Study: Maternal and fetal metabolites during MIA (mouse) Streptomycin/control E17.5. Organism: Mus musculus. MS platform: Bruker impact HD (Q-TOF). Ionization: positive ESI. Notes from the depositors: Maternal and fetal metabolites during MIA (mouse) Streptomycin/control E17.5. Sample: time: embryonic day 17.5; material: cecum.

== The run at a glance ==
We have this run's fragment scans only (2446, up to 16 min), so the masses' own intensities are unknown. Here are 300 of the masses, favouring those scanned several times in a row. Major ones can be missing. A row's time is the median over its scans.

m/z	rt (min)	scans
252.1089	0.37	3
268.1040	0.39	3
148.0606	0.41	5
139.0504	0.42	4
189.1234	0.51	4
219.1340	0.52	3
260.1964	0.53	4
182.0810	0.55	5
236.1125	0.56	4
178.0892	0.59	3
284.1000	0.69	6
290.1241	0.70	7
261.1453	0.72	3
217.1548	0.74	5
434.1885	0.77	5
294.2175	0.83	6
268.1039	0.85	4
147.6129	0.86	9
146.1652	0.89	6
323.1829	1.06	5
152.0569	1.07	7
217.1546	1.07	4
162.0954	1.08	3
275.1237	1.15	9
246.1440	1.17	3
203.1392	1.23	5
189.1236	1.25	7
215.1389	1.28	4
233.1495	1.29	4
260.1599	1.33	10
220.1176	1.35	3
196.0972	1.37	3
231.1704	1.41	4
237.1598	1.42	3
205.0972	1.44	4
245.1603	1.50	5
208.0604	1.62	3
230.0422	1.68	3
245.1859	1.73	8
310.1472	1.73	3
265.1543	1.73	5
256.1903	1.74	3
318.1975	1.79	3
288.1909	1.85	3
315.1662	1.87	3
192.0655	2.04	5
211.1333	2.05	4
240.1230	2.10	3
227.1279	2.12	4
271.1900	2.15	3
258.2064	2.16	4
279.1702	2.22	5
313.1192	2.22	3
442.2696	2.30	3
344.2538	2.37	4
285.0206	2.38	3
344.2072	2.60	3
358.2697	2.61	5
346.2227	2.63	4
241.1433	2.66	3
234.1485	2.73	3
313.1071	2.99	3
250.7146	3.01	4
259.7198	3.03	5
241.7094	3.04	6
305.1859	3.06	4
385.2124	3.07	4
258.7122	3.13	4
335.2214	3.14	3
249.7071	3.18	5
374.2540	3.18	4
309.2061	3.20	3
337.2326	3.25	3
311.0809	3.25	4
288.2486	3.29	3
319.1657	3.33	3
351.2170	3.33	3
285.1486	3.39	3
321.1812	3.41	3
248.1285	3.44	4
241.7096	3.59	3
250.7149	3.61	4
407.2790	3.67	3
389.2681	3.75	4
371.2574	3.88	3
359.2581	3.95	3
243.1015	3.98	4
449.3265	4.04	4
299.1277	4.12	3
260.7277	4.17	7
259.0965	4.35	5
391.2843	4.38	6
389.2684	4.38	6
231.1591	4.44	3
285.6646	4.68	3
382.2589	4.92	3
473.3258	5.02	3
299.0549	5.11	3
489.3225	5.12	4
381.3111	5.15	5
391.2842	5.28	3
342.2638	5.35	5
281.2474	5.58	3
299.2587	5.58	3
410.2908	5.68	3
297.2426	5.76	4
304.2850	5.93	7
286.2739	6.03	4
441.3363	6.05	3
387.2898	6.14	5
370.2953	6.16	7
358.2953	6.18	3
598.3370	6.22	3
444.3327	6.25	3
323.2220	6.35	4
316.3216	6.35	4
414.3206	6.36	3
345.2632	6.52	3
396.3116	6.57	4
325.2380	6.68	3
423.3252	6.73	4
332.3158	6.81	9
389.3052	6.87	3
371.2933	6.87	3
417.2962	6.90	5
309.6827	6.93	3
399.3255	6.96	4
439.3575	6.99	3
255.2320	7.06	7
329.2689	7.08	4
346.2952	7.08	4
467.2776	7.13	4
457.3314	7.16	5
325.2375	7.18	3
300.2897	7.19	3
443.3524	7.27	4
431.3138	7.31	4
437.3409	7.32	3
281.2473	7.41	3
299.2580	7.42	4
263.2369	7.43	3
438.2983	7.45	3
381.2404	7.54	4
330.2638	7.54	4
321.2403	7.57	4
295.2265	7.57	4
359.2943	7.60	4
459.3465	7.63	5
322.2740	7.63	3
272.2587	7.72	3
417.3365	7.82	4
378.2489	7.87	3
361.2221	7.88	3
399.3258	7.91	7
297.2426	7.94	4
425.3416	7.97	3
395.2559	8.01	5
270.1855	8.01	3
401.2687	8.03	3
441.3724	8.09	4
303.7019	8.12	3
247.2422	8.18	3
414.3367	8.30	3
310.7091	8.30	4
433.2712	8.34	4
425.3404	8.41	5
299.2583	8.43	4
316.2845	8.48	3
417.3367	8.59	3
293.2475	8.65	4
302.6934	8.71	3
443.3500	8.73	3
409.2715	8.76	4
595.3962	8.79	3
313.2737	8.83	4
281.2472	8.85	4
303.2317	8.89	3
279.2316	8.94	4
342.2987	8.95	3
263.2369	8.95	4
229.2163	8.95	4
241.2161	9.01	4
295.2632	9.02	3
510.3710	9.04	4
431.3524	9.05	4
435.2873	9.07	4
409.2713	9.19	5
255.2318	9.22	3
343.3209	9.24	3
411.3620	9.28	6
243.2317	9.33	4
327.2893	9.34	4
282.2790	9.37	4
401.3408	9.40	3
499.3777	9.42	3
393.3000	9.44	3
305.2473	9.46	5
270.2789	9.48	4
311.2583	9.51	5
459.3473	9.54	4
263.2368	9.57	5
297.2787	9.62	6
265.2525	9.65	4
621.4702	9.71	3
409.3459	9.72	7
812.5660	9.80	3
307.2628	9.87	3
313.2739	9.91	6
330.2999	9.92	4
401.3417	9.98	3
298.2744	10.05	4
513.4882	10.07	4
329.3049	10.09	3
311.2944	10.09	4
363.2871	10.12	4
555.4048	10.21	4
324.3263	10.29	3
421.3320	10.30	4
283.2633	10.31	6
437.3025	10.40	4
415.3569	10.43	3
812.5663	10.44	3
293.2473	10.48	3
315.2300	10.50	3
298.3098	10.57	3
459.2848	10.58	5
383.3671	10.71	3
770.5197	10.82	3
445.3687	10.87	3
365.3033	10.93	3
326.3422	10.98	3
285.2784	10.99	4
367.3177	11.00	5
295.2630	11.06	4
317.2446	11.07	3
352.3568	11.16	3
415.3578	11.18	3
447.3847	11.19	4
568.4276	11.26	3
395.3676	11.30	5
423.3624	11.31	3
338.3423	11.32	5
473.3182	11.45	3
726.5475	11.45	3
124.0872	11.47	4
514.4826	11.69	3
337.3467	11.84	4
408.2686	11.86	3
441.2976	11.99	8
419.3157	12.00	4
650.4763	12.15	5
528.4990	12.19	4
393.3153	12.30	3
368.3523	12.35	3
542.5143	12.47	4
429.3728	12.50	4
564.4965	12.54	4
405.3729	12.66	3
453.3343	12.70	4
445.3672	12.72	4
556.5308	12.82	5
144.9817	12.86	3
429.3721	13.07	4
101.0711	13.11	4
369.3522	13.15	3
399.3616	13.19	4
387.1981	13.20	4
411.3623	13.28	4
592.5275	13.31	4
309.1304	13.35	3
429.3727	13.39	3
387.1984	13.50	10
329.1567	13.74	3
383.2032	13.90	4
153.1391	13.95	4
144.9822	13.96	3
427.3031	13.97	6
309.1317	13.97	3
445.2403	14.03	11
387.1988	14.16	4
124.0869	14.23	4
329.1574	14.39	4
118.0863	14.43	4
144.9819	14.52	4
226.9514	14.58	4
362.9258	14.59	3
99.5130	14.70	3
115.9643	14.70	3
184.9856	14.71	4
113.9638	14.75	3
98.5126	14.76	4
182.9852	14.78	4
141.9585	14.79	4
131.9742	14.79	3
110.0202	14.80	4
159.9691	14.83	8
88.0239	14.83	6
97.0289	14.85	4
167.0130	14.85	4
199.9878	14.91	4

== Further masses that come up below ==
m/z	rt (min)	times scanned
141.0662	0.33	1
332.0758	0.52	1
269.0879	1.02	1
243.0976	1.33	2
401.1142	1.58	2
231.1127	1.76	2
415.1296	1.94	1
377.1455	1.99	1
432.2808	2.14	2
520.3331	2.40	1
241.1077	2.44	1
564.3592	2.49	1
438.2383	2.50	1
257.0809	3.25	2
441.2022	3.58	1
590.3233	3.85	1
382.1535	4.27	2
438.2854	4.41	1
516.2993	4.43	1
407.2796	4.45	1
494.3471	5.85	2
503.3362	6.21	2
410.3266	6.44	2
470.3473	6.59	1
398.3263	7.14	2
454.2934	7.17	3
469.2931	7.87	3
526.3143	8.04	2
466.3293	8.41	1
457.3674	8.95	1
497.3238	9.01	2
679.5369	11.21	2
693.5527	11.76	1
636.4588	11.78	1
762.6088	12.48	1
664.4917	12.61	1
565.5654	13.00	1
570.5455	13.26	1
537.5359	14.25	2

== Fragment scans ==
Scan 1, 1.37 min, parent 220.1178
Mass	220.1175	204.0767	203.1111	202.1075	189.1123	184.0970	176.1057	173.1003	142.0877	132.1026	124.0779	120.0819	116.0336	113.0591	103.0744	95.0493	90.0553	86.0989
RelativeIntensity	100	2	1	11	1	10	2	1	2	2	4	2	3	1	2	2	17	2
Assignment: Likely pantothenic acid, CC(C)(CO)C(O)C(=O)NCCC(=O)O (C9H17NO5, [M+H]+).
Possible structures for C9H17NO5 [M+H]+ (probability): 0.88 pantothenic acid, CC(C)(CO)C(O)C(=O)NCCC(=O)O | 0.12 other
Fragment ions: 220.1175 precursor | 202.1075 C9H16NO4+ loss of H2O | 184.0970 C9H14NO3+ loss of 2 H2O | 132.1026 C6H14NO2+ loss of C3H4O3 | 116.0336 C4H6NO3+ (*C(=O)NCCC(=O)O) | 113.0591 C6H9O2+ loss of C3H9NO3 | 103.0744 C5H11O2+ (*C(O)C(C)(C)CO) | 95.0493 C6H7O+ | 90.0553 C3H8NO2+ loss of C6H10O3

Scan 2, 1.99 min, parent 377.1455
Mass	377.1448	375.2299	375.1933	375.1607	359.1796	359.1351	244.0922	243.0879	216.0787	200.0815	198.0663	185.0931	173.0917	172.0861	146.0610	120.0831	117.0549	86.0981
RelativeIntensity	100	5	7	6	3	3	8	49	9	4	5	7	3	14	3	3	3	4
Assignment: Tentatively Riboflavin, Cc1cc2nc3c(=O)[nH]c(=O)nc-3n(CC(O)C(O)C(O)CO)c2cc1C (C17H20N4O6, [M+H]+).
Possible structures for C17H20N4O6 [M+H]+ (probability): 0.58 Riboflavin, Cc1cc2nc3c(=O)[nH]c(=O)nc-3n(CC(O)C(O)C(O)CO)c2cc1C | 0.06 Cc1ccc2c(nc3c(=O)[nH]c(=O)nc-3n2CC(O)C(O)C(O)CO)c1C | 0.36 other
Fragment ions: 377.1448 precursor | 359.1351 C17H19N4O5+ loss of H2O | 243.0879 C12H11N4O2+ loss of C5H10O4 | 216.0787 C13H12O3+• | 200.0815 C11H10N3O+ loss of C6H11NO5 | 198.0663 C11H8N3O+ loss of C6H13NO5 | 185.0931 C8H13N2O3+ loss of C9H8N2O3 | 172.0861 C10H10N3+ | 146.0610 C9H8NO+ | 117.0549 C5H9O3+

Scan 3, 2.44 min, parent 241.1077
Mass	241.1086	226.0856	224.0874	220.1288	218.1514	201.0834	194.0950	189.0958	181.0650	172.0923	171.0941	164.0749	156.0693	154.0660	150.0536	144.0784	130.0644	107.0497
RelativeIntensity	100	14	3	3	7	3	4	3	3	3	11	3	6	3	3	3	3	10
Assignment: Tentatively CN1C(=N)N=C(Cc2c[nH]c3ccccc23)C1=O (C13H12N4O, [M+H]+).

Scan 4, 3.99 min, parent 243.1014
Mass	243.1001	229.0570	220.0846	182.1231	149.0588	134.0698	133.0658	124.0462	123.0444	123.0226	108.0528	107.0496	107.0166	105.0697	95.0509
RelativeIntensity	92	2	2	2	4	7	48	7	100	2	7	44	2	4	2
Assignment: C15H14O3, seen as [M+H]+. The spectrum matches Equol, Oc1ccc(C2COc3cc(O)ccc3C2)cc1 (MSI level 2).
Fragment ions: 243.1001 precursor | 149.0588 C9H9O2+ (*C1COc2cc(O)ccc2C1) | 133.0658 C9H9O+ loss of C6H6O2 | 123.0444 C7H7O2+ loss of C8H8O | 107.0496 C7H7O+ hydroxybenzyl | 105.0697 C8H9+ loss of C7H6O3

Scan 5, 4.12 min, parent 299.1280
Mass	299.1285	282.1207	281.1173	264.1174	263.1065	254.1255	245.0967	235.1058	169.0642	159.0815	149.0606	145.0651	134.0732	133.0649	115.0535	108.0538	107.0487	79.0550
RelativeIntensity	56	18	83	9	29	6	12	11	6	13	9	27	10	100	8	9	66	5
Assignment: Formula C18H18O4, ion [M+H]+. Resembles Enterolactone (O=C1OCC(Cc2cccc(O)c2)C1Cc1cccc(O)c1) but not peak for peak; possibly an isomer.
Fragment ions: 299.1285 precursor | 281.1173 C18H17O3+ loss of H2O | 263.1065 C18H15O2+ loss of 2 H2O | 245.0967 C18H13O+ loss of 3 H2O | 159.0815 C11H11O+ loss of C7H8O3 | 149.0606 C9H9O2+ loss of C9H10O2 | 145.0651 C10H9O+ loss of C8H10O3 | 134.0732 C9H10O+• | 133.0649 C9H9O+ loss of C9H10O3 | 115.0535 C9H7+ loss of C9H12O4 | 107.0487 C7H7O+ loss of C11H12O3

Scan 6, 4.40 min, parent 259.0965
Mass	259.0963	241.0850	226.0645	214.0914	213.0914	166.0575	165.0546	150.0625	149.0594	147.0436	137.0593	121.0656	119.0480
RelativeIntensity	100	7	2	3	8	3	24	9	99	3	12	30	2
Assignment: Best structure, with high confidence: O-Desmethylangolensin, CC(C(=O)c1ccc(O)cc1O)c1ccc(O)cc1 (C15H14O4, [M+H]+).
Possible structures for C15H14O4 [M+H]+ (probability): 0.97 O-Desmethylangolensin, CC(C(=O)c1ccc(O)cc1O)c1ccc(O)cc1 | 0.03 other
Fragment ions: 259.0963 precursor | 213.0914 C14H13O2+ loss of CH2O2 | 165.0546 C9H9O3+ (*C(C)C(=O)c1ccc(O)cc1O) | 149.0594 C9H9O2+ (*C(=O)C(C)c1ccc(O)cc1) | 137.0593 C8H9O2+ loss of C7H6O2 | 121.0656 C8H9O+ (*C(C)c1ccc(O)cc1)

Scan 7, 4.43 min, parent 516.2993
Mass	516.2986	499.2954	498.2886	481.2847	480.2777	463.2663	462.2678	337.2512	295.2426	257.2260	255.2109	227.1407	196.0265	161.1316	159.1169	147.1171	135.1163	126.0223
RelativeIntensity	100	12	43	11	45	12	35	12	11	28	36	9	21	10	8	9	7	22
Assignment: Likely taurohyocholic acid, CC(CCC(=O)NCCS(=O)(=O)O)C1CCC2C3C(O)C(O)C4CC(O)CCC4(C)C3CCC12C or a close isomer (C26H45NO7S, [M+H]+).
Possible structures for C26H45NO7S [M+H]+ (probability): 0.26 taurohyocholic acid, CC(CCC(=O)NCCS(=O)(=O)O)C1CCC2C3C(O)C(O)C4CC(O)CCC4(C)C3CCC12C | 0.07 CC(CCC(=O)NCCS(=O)(=O)O)C1CCC2C3CC(O)C4CC(O)CCC4(C)C3CC(O)C12C | 0.05 CC(CCC(=O)NCCS(=O)(=O)O)C1CCC2C3(O)CCC4CC(O)CCC4(C)C3CC(O)C12C | 0.62 other
Fragment ions: 516.2986 precursor | 499.2954 C26H45NO6S+• | 498.2886 C26H44NO6S+ loss of H2O | 481.2847 C26H43NO5S+• | 480.2777 C26H42NO5S+ loss of 2 H2O | 462.2678 C26H40NO4S+ loss of 3 H2O | 257.2260 C19H29+ | 255.2109 C19H27+ | 196.0265 C5H10NO5S+ | 161.1316 C12H17+ | 159.1169 C12H15+ | 147.1171 C11H15+ | 135.1163 C10H15+ | 126.0223 C2H8NO3S+

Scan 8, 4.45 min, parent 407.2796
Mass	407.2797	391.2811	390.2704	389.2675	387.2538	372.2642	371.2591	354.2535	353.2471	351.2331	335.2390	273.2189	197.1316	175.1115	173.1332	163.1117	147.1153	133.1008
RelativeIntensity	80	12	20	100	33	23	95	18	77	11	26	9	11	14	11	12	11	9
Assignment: Tentatively 3-Dehydrocholic acid, CC(CCC(=O)O)C1CCC2C3C(O)CC4CC(=O)CCC4(C)C3CC(O)C12C or a related isomer (C24H38O5, [M+H]+).
Possible structures for C24H38O5 [M+H]+ (probability): 0.24 3-Dehydrocholic acid, CC(CCC(=O)O)C1CCC2C3C(O)CC4CC(=O)CCC4(C)C3CC(O)C12C | 0.76 other
Fragment ions: 407.2797 precursor | 389.2675 C24H37O4+ loss of H2O | 371.2591 C24H35O3+ loss of 2 H2O | 353.2471 C24H33O2+ loss of 3 H2O | 197.1316 C15H17+ | 175.1115 C12H15O+ | 173.1332 C13H17+ | 163.1117 C11H15O+ | 133.1008 C10H13+

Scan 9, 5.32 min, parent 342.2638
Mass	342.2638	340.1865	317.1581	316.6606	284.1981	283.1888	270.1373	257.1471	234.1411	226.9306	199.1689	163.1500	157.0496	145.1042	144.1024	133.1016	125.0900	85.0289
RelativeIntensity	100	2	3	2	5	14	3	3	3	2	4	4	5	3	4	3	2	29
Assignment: Level 3: CAR 12:1 | C19H35NO4 | [M+H]+.
Fragment ions: 342.2638 precursor | 199.1689 C12H23O2+ loss of C7H13NO2 | 157.0496 C7H9O4+ loss of C12H27N | 144.1024 C7H14NO2+ loss of C12H22O2 | 133.1016 C10H13+ | 85.0289 C4H5O2+

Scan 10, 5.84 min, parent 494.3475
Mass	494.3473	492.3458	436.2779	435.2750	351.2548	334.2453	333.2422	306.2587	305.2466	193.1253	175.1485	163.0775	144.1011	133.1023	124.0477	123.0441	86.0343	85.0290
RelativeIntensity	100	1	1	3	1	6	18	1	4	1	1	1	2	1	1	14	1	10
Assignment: [M+H]+ of CAR 21:4;O2, C28H47NO6 (rule-based lipid annotation).
Fragment ions: 494.3473 precursor | 435.2750 C25H39O6+ loss of C3H9N | 333.2422 C21H33O3+ loss of C7H15NO3 | 305.2466 C20H33O2+ loss of C8H15NO4 | 175.1485 C13H19+ | 144.1011 C7H14NO2+ | 123.0441 C7H7O2+ | 85.0290 C4H5O2+

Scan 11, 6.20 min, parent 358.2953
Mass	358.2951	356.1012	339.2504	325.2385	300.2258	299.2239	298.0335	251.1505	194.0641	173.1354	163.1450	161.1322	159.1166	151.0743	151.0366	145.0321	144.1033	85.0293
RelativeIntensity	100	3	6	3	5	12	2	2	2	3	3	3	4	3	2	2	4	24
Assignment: Level 3: CAR 13:0 | C20H39NO4 | [M+H]+.
Fragment ions: 358.2951 precursor | 161.1322 C12H17+ | 159.1166 C12H15+ | 85.0293 C4H5O2+

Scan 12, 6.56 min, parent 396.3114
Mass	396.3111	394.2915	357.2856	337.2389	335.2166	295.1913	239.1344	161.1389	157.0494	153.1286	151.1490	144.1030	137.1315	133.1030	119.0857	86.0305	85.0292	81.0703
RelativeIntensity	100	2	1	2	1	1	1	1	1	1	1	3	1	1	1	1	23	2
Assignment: Lipid: CAR 16:2 (C23H41NO4, [M+H]+).
Fragment ions: 396.3111 precursor | 157.0494 C7H9O4+ | 119.0857 C9H11+ | 85.0292 C4H5O2+ | 81.0703 C6H9+

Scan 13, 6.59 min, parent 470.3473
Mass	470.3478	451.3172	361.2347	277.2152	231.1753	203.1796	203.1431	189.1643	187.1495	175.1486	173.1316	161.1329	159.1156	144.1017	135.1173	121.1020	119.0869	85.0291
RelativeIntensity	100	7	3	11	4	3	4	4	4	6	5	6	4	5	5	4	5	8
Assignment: Level 3: CAR 19:2;O2 | C26H47NO6 | [M+H]+.
Fragment ions: 470.3478 precursor | 277.2152 C18H29O2+ loss of C8H19NO4 | 231.1753 C16H23O+ | 203.1796 C15H23+ | 203.1431 C14H19O+ | 189.1643 C14H21+ | 175.1486 C13H19+ | 173.1316 C13H17+ | 161.1329 C12H17+ | 144.1017 C7H14NO2+ | 135.1173 C10H15+ | 121.1020 C9H13+ | 85.0291 C4H5O2+

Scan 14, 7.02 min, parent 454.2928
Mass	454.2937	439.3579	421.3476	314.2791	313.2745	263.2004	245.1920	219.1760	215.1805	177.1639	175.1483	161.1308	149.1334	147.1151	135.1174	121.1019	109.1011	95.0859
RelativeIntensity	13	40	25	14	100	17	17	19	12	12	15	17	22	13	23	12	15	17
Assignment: Lipid: LPE 16:0 (C21H44NO7P, [M+H]+).
Fragment ions: 454.2937 precursor | 313.2745 C19H37O3+ loss of C2H8NO4P | 215.1805 C16H23+ | 177.1639 C13H21+ | 175.1483 C13H19+ | 149.1334 C11H17+ | 135.1174 C10H15+ | 121.1019 C9H13+ | 109.1011 C8H13+ | 95.0859 C7H11+

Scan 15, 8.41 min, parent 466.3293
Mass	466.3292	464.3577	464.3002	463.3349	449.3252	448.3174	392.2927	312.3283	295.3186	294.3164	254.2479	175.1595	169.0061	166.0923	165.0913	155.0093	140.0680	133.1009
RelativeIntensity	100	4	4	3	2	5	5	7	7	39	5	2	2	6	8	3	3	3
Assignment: Probably LPE O-18:1, C23H48NO6P, as [M+H]+.
Fragment ions: 466.3292 precursor | 448.3174 C23H47NO5P+ loss of H2O | 392.2927 C20H43NO4P+ loss of C3H6O2 | 294.3164 C20H40N+ loss of C3H9O6P | 254.2479 C16H32NO+ | 165.0913 C10H13O2+ | 133.1009 C10H13+

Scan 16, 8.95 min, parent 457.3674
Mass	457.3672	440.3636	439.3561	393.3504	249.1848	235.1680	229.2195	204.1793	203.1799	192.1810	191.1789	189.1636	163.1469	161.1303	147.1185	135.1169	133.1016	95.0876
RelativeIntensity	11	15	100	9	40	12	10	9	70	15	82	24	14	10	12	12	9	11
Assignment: Tentatively Oleanolic acid, CC1(C)CCC2(C(=O)O)CCC3(C)C(=CCC4C5(C)CCC(O)C(C)(C)C5CCC43C)C2C1 or a related isomer (C30H48O3, [M+H]+). Likely class: Prenol lipids.
Possible structures for C30H48O3 [M+H]+ (probability): 0.20 Oleanolic acid, CC1(C)CCC2(C(=O)O)CCC3(C)C(=CCC4C5(C)CCC(O)C(C)(C)C5CCC43C)C2C1 | 0.12 Ursolic acid, CC1CCC2(C(=O)O)CCC3(C)C(=CCC4C5(C)CCC(O)C(C)(C)C5CCC43C)C2C1C | 0.07 Katonic acid, CC1(C(=O)O)CCC2(C)CCC3(C)C(=CCC4C5(C)CCC(O)C(C)(C)C5CCC43C)C2C1 | 0.05 Ursolic acid (Malol), CC1CC(C(=O)O)C2CCC3(C)C(=CCC4C5(C)CCC(O)C(C)(C)C5CCC43C)C2C1C | 0.05 Oleanolic Acid (Caryophyllin), CC1(C)CC(C(=O)O)C2CCC3(C)C(=CCC4C5(C)CCC(O)C(C)(C)C5CCC43C)C2C1 | 0.51 other
Fragment ions: 457.3672 precursor | 440.3636 C30H48O2+• | 439.3561 C30H47O2+ loss of H2O | 393.3504 C29H45+ loss of CH2O2 + H2O | 249.1848 C16H25O2+ | 203.1799 C15H23+ | 191.1789 C14H23+ | 189.1636 C14H21+ | 135.1169 C10H15+ | 133.1016 C10H13+

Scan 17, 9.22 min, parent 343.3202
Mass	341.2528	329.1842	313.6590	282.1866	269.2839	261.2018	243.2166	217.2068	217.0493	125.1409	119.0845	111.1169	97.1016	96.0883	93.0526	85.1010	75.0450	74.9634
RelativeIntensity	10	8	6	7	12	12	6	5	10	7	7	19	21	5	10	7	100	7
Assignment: A weak lead: MG O-18:1, C21H42O3, [M+H]+.
Fragment ions: 269.2839 C18H37O+ loss of C3H6O2 | 111.1169 C8H15+ | 97.1016 C7H13+ | 85.1010 C6H13+ | 75.0450 C3H7O2+

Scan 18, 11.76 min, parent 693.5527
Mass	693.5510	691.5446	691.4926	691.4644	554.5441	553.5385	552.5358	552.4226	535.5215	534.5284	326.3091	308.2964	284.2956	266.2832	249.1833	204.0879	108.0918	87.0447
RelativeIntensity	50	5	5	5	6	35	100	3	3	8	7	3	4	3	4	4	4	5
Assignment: Probably PE-Cer 35:0;O3, C37H77N2O7P, as [M+H]+.
Fragment ions: 693.5510 precursor | 552.5358 C35H70NO3+ loss of C2H8NO4P | 87.0447 C4H7O2+

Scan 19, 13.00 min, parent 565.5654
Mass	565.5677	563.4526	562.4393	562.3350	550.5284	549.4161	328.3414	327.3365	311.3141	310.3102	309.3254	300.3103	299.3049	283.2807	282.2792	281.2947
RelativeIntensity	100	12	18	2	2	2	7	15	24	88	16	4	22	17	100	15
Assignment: Tentatively N-[2-(hexadecanoylamino)ethyl]octadecanamide, CCCCCCCCCCCCCCCCCC(=O)NCCNC(=O)CCCCCCCCCCCCCCC or a related isomer (C36H72N2O2, [M+H]+).
Possible structures for C36H72N2O2 [M+H]+ (probability): 0.42 N-[2-(hexadecanoylamino)ethyl]octadecanamide, CCCCCCCCCCCCCCCCCC(=O)NCCNC(=O)CCCCCCCCCCCCCCC | 0.58 other
Fragment ions: 565.5677 precursor | 327.3365 C20H43N2O+ | 310.3102 C20H40NO+ | 309.3254 C20H41N2+ | 299.3049 C18H39N2O+ | 282.2792 C18H36NO+ | 281.2947 C18H37N2+

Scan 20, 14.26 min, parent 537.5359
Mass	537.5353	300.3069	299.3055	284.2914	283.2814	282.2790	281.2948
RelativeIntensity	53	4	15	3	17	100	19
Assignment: Tentatively N-[2-(hexadecanoylamino)ethyl]hexadecanamide, CCCCCCCCCCCCCCCC(=O)NCCNC(=O)CCCCCCCCCCCCCCC or a related isomer (C34H68N2O2, [M+H]+). Likely class: Fatty Acyls.
Possible structures for C34H68N2O2 [M+H]+ (probability): 0.40 N-[2-(hexadecanoylamino)ethyl]hexadecanamide, CCCCCCCCCCCCCCCC(=O)NCCNC(=O)CCCCCCCCCCCCCCC | 0.60 other
Fragment ions: 537.5353 precursor | 299.3055 C18H39N2O+ | 282.2790 C18H36NO+ | 281.2948 C18H37N2+

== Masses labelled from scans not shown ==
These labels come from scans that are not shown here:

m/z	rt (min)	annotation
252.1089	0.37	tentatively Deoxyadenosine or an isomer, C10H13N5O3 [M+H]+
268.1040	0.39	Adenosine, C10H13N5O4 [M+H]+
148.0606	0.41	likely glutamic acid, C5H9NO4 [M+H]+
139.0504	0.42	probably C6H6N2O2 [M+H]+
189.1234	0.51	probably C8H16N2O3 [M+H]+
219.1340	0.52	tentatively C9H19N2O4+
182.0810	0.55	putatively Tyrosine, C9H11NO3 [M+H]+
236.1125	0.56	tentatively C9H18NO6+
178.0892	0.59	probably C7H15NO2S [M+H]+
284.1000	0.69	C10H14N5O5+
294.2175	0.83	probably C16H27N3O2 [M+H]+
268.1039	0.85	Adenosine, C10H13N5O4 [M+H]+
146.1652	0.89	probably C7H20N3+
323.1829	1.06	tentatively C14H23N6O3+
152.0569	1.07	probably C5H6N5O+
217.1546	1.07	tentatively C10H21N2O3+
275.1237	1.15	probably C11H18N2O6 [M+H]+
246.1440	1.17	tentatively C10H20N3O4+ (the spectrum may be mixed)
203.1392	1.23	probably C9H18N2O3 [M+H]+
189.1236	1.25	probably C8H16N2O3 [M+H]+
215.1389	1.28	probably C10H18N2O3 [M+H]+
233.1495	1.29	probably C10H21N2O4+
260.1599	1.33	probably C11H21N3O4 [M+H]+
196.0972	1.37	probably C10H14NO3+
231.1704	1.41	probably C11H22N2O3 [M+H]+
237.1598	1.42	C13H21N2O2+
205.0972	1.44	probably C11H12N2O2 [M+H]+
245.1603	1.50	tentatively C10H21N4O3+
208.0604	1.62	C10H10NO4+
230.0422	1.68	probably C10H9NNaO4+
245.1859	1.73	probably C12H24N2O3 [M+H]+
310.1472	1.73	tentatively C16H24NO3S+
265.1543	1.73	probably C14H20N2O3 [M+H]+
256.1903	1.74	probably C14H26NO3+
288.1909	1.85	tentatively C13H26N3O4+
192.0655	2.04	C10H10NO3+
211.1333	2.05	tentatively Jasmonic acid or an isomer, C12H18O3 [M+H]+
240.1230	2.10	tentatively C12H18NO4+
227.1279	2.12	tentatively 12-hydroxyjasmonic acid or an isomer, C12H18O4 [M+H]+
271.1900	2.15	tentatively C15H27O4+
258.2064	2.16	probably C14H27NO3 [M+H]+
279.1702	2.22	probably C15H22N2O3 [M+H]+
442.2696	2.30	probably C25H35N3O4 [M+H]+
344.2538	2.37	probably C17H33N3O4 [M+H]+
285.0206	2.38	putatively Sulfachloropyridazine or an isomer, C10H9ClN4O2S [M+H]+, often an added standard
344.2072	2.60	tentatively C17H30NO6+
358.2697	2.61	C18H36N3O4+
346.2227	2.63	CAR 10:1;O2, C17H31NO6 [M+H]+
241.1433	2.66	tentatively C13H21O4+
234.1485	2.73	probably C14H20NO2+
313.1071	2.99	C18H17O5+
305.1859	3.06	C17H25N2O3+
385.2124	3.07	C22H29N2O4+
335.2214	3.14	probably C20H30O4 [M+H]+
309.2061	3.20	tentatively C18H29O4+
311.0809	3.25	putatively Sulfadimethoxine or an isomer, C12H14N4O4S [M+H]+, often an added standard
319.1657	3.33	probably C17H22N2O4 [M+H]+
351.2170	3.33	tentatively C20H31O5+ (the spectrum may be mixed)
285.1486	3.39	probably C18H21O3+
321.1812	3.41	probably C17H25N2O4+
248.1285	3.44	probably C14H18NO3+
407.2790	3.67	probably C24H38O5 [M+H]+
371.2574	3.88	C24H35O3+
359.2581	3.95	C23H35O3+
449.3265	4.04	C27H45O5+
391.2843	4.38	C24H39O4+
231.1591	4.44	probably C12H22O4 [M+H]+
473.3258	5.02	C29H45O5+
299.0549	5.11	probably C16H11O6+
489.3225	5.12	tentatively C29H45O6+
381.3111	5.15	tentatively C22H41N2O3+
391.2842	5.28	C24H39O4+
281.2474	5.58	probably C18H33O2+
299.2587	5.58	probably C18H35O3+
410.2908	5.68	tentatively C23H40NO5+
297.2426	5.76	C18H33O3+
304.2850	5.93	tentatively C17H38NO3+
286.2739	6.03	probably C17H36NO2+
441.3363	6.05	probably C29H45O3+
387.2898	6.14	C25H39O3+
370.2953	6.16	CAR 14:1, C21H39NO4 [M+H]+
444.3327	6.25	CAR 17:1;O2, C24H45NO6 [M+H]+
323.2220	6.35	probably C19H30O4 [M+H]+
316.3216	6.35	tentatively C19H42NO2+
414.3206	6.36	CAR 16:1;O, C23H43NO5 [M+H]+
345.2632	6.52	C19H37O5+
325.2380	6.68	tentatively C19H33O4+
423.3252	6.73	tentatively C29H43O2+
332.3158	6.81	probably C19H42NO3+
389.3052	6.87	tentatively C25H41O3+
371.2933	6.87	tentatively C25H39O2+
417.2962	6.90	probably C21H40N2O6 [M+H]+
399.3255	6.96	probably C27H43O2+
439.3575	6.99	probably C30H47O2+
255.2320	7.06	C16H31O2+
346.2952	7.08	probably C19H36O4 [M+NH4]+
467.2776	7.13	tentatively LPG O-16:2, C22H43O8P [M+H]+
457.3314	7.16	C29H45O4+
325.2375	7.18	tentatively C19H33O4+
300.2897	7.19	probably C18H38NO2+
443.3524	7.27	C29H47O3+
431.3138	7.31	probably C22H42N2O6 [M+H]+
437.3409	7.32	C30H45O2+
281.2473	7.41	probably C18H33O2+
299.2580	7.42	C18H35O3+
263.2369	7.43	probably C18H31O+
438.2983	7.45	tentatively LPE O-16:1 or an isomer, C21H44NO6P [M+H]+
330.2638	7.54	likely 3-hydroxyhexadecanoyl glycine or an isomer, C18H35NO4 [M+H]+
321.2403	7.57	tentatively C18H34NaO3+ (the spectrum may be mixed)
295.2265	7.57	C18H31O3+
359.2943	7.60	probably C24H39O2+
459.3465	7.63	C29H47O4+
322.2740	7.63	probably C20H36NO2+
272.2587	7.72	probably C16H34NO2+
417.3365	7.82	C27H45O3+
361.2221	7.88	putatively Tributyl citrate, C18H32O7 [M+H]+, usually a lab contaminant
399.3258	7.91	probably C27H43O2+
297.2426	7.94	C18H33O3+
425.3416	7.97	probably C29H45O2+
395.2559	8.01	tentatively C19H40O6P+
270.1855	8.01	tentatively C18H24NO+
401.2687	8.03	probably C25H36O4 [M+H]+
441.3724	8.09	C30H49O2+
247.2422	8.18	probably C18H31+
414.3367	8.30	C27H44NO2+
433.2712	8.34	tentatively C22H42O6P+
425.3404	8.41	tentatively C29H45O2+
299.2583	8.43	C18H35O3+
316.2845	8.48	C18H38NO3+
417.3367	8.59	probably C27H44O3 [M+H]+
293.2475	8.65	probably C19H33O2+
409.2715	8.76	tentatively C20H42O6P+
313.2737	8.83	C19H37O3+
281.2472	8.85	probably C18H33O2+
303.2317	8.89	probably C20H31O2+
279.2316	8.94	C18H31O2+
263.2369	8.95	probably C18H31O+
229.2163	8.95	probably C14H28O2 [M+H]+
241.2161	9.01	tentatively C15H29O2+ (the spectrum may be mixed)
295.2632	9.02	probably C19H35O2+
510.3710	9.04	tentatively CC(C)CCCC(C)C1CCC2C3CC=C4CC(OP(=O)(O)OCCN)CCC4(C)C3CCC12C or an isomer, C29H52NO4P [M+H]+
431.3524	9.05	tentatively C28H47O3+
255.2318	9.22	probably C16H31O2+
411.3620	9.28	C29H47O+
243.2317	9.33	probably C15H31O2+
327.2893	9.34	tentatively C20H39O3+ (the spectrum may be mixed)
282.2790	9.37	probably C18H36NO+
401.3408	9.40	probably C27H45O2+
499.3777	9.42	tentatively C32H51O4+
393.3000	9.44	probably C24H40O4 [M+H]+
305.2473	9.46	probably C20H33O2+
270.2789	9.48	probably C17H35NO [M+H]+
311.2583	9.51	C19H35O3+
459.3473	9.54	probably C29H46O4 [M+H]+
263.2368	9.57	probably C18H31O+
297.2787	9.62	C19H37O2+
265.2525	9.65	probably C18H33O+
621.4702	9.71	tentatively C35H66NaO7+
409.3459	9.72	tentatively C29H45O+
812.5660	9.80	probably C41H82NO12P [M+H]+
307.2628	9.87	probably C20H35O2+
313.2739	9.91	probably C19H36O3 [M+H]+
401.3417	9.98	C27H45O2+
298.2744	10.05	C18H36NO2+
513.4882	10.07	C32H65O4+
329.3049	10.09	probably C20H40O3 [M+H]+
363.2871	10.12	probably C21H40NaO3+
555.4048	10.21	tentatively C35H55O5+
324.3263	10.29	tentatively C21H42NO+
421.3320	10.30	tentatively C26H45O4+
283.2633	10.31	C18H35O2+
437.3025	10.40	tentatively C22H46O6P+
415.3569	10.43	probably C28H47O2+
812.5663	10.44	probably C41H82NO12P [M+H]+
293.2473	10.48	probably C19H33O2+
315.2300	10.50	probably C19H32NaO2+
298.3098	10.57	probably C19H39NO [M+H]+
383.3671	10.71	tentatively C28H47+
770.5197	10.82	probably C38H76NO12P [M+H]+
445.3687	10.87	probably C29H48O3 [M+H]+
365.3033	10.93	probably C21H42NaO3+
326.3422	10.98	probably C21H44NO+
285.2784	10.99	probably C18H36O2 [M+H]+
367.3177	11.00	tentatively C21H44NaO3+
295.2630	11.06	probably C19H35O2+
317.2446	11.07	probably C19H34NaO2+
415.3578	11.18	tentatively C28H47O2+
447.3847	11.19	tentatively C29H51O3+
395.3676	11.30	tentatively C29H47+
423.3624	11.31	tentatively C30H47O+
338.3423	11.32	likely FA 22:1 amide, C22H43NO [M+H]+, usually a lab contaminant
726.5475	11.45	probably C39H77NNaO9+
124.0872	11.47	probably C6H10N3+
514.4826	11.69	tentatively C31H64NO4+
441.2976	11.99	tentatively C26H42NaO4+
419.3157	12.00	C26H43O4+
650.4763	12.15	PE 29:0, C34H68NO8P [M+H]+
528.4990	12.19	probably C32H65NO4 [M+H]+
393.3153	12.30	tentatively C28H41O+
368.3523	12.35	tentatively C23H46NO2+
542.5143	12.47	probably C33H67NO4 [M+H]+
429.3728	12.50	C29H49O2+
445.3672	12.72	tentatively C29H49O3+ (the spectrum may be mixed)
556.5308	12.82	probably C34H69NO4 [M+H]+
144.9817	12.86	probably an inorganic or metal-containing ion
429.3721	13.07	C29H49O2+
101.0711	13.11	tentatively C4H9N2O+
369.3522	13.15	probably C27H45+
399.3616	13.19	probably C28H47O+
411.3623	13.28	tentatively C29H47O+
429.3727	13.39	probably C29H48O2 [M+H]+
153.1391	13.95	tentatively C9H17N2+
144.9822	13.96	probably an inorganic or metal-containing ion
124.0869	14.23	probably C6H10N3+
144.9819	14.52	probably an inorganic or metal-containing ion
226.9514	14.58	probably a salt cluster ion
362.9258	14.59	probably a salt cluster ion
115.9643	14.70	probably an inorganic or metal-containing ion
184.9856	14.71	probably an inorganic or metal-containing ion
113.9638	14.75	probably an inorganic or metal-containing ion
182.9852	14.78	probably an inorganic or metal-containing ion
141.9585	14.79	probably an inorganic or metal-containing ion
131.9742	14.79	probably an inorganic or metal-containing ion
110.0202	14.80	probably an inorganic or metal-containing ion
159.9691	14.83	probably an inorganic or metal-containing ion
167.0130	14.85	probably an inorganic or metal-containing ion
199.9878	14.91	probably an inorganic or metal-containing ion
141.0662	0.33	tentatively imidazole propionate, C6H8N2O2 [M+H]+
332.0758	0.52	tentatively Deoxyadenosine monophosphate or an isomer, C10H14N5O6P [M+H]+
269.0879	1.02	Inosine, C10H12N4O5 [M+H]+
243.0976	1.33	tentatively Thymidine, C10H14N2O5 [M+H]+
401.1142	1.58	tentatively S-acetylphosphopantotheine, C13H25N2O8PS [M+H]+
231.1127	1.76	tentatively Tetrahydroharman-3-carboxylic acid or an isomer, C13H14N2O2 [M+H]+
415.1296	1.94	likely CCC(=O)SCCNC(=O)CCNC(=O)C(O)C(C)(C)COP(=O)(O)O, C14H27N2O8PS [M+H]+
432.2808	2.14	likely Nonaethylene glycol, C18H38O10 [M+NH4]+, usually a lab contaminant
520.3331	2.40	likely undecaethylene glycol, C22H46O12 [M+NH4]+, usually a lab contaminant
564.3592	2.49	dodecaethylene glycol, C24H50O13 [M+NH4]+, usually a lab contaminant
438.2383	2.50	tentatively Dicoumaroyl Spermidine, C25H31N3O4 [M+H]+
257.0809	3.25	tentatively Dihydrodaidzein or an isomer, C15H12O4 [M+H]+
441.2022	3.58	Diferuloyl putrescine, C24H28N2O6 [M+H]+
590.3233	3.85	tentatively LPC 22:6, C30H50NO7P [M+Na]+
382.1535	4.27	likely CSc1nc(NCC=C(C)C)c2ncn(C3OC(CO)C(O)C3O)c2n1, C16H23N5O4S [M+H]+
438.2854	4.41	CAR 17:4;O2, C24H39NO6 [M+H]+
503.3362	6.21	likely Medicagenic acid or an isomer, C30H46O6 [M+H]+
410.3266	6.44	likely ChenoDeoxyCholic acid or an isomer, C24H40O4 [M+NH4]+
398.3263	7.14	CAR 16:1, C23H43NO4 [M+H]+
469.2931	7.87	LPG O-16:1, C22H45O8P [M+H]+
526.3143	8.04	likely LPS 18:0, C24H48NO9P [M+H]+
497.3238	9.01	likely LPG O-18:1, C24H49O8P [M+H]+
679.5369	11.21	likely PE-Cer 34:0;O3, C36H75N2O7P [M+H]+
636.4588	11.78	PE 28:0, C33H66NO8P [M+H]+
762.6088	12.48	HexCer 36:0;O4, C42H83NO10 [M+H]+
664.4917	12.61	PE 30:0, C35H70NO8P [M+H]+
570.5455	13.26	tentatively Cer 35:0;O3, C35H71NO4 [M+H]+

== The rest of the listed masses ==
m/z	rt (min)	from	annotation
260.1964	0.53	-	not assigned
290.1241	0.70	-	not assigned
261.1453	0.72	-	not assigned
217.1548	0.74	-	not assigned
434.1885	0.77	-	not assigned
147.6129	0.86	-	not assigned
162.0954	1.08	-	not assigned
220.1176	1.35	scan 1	likely pantothenic acid, C9H17NO5 [M+H]+
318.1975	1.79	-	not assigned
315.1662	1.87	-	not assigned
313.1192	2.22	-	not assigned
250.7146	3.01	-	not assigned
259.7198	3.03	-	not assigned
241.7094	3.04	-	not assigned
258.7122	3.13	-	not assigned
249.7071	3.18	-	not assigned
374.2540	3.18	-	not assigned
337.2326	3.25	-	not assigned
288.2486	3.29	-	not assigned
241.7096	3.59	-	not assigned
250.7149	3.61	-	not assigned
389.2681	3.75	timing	probably [M+H-H2O]+ of the molecule that gives 407.2790 (C24H38O5)
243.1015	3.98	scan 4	putatively Equol, C15H14O3 [M+H]+
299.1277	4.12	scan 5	tentatively Enterolactone or an isomer, C18H18O4 [M+H]+
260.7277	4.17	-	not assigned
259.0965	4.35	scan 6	O-Desmethylangolensin, C15H14O4 [M+H]+
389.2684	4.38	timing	probably [M+H-H2O]+ of the molecule that gives 407.2796 (tentatively 3-Dehydrocholic acid or an isomer)
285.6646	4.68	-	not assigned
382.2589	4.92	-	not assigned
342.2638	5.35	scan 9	CAR 12:1, C19H35NO4 [M+H]+
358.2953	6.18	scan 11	CAR 13:0, C20H39NO4 [M+H]+
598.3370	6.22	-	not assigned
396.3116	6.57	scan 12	CAR 16:2, C23H41NO4 [M+H]+
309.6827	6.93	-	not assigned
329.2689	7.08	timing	probably [M+H]+ of the molecule that gives 346.2952 (C19H36O4)
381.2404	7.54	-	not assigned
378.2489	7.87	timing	probably [M+NH4]+ of the molecule that gives 361.2221 (putatively Tributyl citrate), usually a lab contaminant
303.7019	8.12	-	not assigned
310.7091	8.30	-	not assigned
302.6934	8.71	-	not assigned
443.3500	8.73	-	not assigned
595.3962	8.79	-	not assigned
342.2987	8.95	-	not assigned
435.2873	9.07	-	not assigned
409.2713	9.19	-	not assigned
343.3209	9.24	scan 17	tentatively MG O-18:1, C21H42O3 [M+H]+
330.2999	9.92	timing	probably [M+NH4]+ of the molecule that gives 313.2739 (C19H36O3)
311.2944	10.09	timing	probably [M+H-H2O]+ of the molecule that gives 329.3049 (C20H40O3)
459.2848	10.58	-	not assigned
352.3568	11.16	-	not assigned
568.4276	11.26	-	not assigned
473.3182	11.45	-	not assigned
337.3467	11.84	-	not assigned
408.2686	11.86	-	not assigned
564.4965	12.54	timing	probably [M+Na]+ of the molecule that gives 542.5143 (C33H67NO4)
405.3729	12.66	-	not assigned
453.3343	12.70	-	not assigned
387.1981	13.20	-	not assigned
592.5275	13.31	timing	probably [M+Na]+ of the molecule that gives 570.5455 (tentatively Cer 35:0;O3)
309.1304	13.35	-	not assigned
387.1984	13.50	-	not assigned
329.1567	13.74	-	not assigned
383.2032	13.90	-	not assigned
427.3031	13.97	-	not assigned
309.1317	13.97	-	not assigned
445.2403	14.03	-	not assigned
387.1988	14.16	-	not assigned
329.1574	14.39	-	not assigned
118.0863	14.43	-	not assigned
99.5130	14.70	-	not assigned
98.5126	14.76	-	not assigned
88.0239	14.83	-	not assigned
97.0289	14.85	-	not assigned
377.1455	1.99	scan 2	tentatively Riboflavin, C17H20N4O6 [M+H]+
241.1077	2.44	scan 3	tentatively CN1C(=N)N=C(Cc2c[nH]c3ccccc23)C1=O, C13H12N4O [M+H]+
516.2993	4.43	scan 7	likely taurohyocholic acid or an isomer, C26H45NO7S [M+H]+
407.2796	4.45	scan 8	tentatively 3-Dehydrocholic acid or an isomer, C24H38O5 [M+H]+
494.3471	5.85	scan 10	CAR 21:4;O2, C28H47NO6 [M+H]+
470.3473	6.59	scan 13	CAR 19:2;O2, C26H47NO6 [M+H]+
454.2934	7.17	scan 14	LPE 16:0, C21H44NO7P [M+H]+
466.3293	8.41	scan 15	likely LPE O-18:1, C23H48NO6P [M+H]+
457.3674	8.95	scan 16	tentatively Oleanolic acid or an isomer, C30H48O3 [M+H]+
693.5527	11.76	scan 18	likely PE-Cer 35:0;O3, C37H77N2O7P [M+H]+
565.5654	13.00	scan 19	tentatively N-[2-(hexadecanoylamino)ethyl]octadecanamide or an isomer, C36H72N2O2 [M+H]+, usually a lab contaminant
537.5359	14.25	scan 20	tentatively N-[2-(hexadecanoylamino)ethyl]hexadecanamide or an isomer, C34H68N2O2 [M+H]+, usually a lab contaminant

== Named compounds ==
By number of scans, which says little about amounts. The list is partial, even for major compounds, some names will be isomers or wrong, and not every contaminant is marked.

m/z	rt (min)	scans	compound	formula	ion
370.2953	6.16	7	CAR 14:1	C21H39NO4	[M+H]+
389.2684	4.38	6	tentatively 3-Dehydrocholic acid or an isomer	C24H38O5	probably [M+H-H2O]+
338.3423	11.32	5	likely FA 22:1 amide, usually a lab contaminant	C22H43NO	[M+H]+
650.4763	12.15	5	PE 29:0	C34H68NO8P	[M+H]+
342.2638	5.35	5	CAR 12:1	C19H35NO4	[M+H]+
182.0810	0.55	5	putatively Tyrosine	C9H11NO3	[M+H]+
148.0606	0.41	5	likely glutamic acid	C5H9NO4	[M+H]+
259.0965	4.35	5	O-Desmethylangolensin	C15H14O4	[M+H]+
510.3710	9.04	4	tentatively CC(C)CCCC(C)C1CCC2C3CC=C4CC(OP(=O)(O)OCCN)CCC4(C)C3CCC12C or an isomer	C29H52NO4P	[M+H]+
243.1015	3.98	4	putatively Equol	C15H14O3	[M+H]+
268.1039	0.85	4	Adenosine	C10H13N5O4	[M+H]+
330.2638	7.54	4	likely 3-hydroxyhexadecanoyl glycine or an isomer	C18H35NO4	[M+H]+
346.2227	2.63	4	CAR 10:1;O2	C17H31NO6	[M+H]+
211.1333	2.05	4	tentatively Jasmonic acid or an isomer	C12H18O3	[M+H]+
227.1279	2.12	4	tentatively 12-hydroxyjasmonic acid or an isomer	C12H18O4	[M+H]+
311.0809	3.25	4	putatively Sulfadimethoxine or an isomer, often an added standard	C12H14N4O4S	[M+H]+
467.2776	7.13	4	tentatively LPG O-16:2	C22H43O8P	[M+H]+
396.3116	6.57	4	CAR 16:2	C23H41NO4	[M+H]+
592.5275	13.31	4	tentatively Cer 35:0;O3	C35H71NO4	probably [M+Na]+
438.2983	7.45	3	tentatively LPE O-16:1 or an isomer	C21H44NO6P	[M+H]+
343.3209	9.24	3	tentatively MG O-18:1	C21H42O3	[M+H]+
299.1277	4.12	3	tentatively Enterolactone or an isomer	C18H18O4	[M+H]+
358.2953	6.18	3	CAR 13:0	C20H39NO4	[M+H]+
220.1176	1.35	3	likely pantothenic acid	C9H17NO5	[M+H]+
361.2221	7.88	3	putatively Tributyl citrate, usually a lab contaminant	C18H32O7	[M+H]+
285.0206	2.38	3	putatively Sulfachloropyridazine or an isomer, often an added standard	C10H9ClN4O2S	[M+H]+
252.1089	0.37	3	tentatively Deoxyadenosine or an isomer	C10H13N5O3	[M+H]+
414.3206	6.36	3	CAR 16:1;O	C23H43NO5	[M+H]+
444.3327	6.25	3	CAR 17:1;O2	C24H45NO6	[M+H]+
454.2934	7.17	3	LPE 16:0	C21H44NO7P	[M+H]+
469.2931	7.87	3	LPG O-16:1	C22H45O8P	[M+H]+
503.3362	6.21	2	likely Medicagenic acid or an isomer	C30H46O6	[M+H]+
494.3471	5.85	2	CAR 21:4;O2	C28H47NO6	[M+H]+
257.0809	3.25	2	tentatively Dihydrodaidzein or an isomer	C15H12O4	[M+H]+
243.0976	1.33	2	tentatively Thymidine	C10H14N2O5	[M+H]+
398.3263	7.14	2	CAR 16:1	C23H43NO4	[M+H]+
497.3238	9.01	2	likely LPG O-18:1	C24H49O8P	[M+H]+
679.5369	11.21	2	likely PE-Cer 34:0;O3	C36H75N2O7P	[M+H]+
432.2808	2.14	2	likely Nonaethylene glycol, usually a lab contaminant	C18H38O10	[M+NH4]+
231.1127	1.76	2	tentatively Tetrahydroharman-3-carboxylic acid or an isomer	C13H14N2O2	[M+H]+
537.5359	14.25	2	tentatively N-[2-(hexadecanoylamino)ethyl]hexadecanamide or an isomer, usually a lab contaminant	C34H68N2O2	[M+H]+
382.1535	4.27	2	likely CSc1nc(NCC=C(C)C)c2ncn(C3OC(CO)C(O)C3O)c2n1	C16H23N5O4S	[M+H]+
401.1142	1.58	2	tentatively S-acetylphosphopantotheine	C13H25N2O8PS	[M+H]+
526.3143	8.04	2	likely LPS 18:0	C24H48NO9P	[M+H]+
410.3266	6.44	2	likely ChenoDeoxyCholic acid or an isomer	C24H40O4	[M+NH4]+
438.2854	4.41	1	CAR 17:4;O2	C24H39NO6	[M+H]+
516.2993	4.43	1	likely taurohyocholic acid or an isomer	C26H45NO7S	[M+H]+
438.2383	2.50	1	tentatively Dicoumaroyl Spermidine	C25H31N3O4	[M+H]+
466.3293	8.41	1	likely LPE O-18:1	C23H48NO6P	[M+H]+
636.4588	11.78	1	PE 28:0	C33H66NO8P	[M+H]+
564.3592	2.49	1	dodecaethylene glycol, usually a lab contaminant	C24H50O13	[M+NH4]+
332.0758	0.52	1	tentatively Deoxyadenosine monophosphate or an isomer	C10H14N5O6P	[M+H]+
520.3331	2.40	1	likely undecaethylene glycol, usually a lab contaminant	C22H46O12	[M+NH4]+
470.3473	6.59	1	CAR 19:2;O2	C26H47NO6	[M+H]+
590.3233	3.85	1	tentatively LPC 22:6	C30H50NO7P	[M+Na]+
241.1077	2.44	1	tentatively CN1C(=N)N=C(Cc2c[nH]c3ccccc23)C1=O	C13H12N4O	[M+H]+
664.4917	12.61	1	PE 30:0	C35H70NO8P	[M+H]+
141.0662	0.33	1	tentatively imidazole propionate	C6H8N2O2	[M+H]+
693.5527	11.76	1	likely PE-Cer 35:0;O3	C37H77N2O7P	[M+H]+
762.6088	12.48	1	HexCer 36:0;O4	C42H83NO10	[M+H]+
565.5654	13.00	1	tentatively N-[2-(hexadecanoylamino)ethyl]octadecanamide or an isomer, usually a lab contaminant	C36H72N2O2	[M+H]+
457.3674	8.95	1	tentatively Oleanolic acid or an isomer	C30H48O3	[M+H]+
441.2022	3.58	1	Diferuloyl putrescine	C24H28N2O6	[M+H]+
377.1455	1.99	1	tentatively Riboflavin	C17H20N4O6	[M+H]+
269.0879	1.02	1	Inosine	C10H12N4O5	[M+H]+
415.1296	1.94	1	likely CCC(=O)SCCNC(=O)CCNC(=O)C(O)C(C)(C)COP(=O)(O)O	C14H27N2O8PS	[M+H]+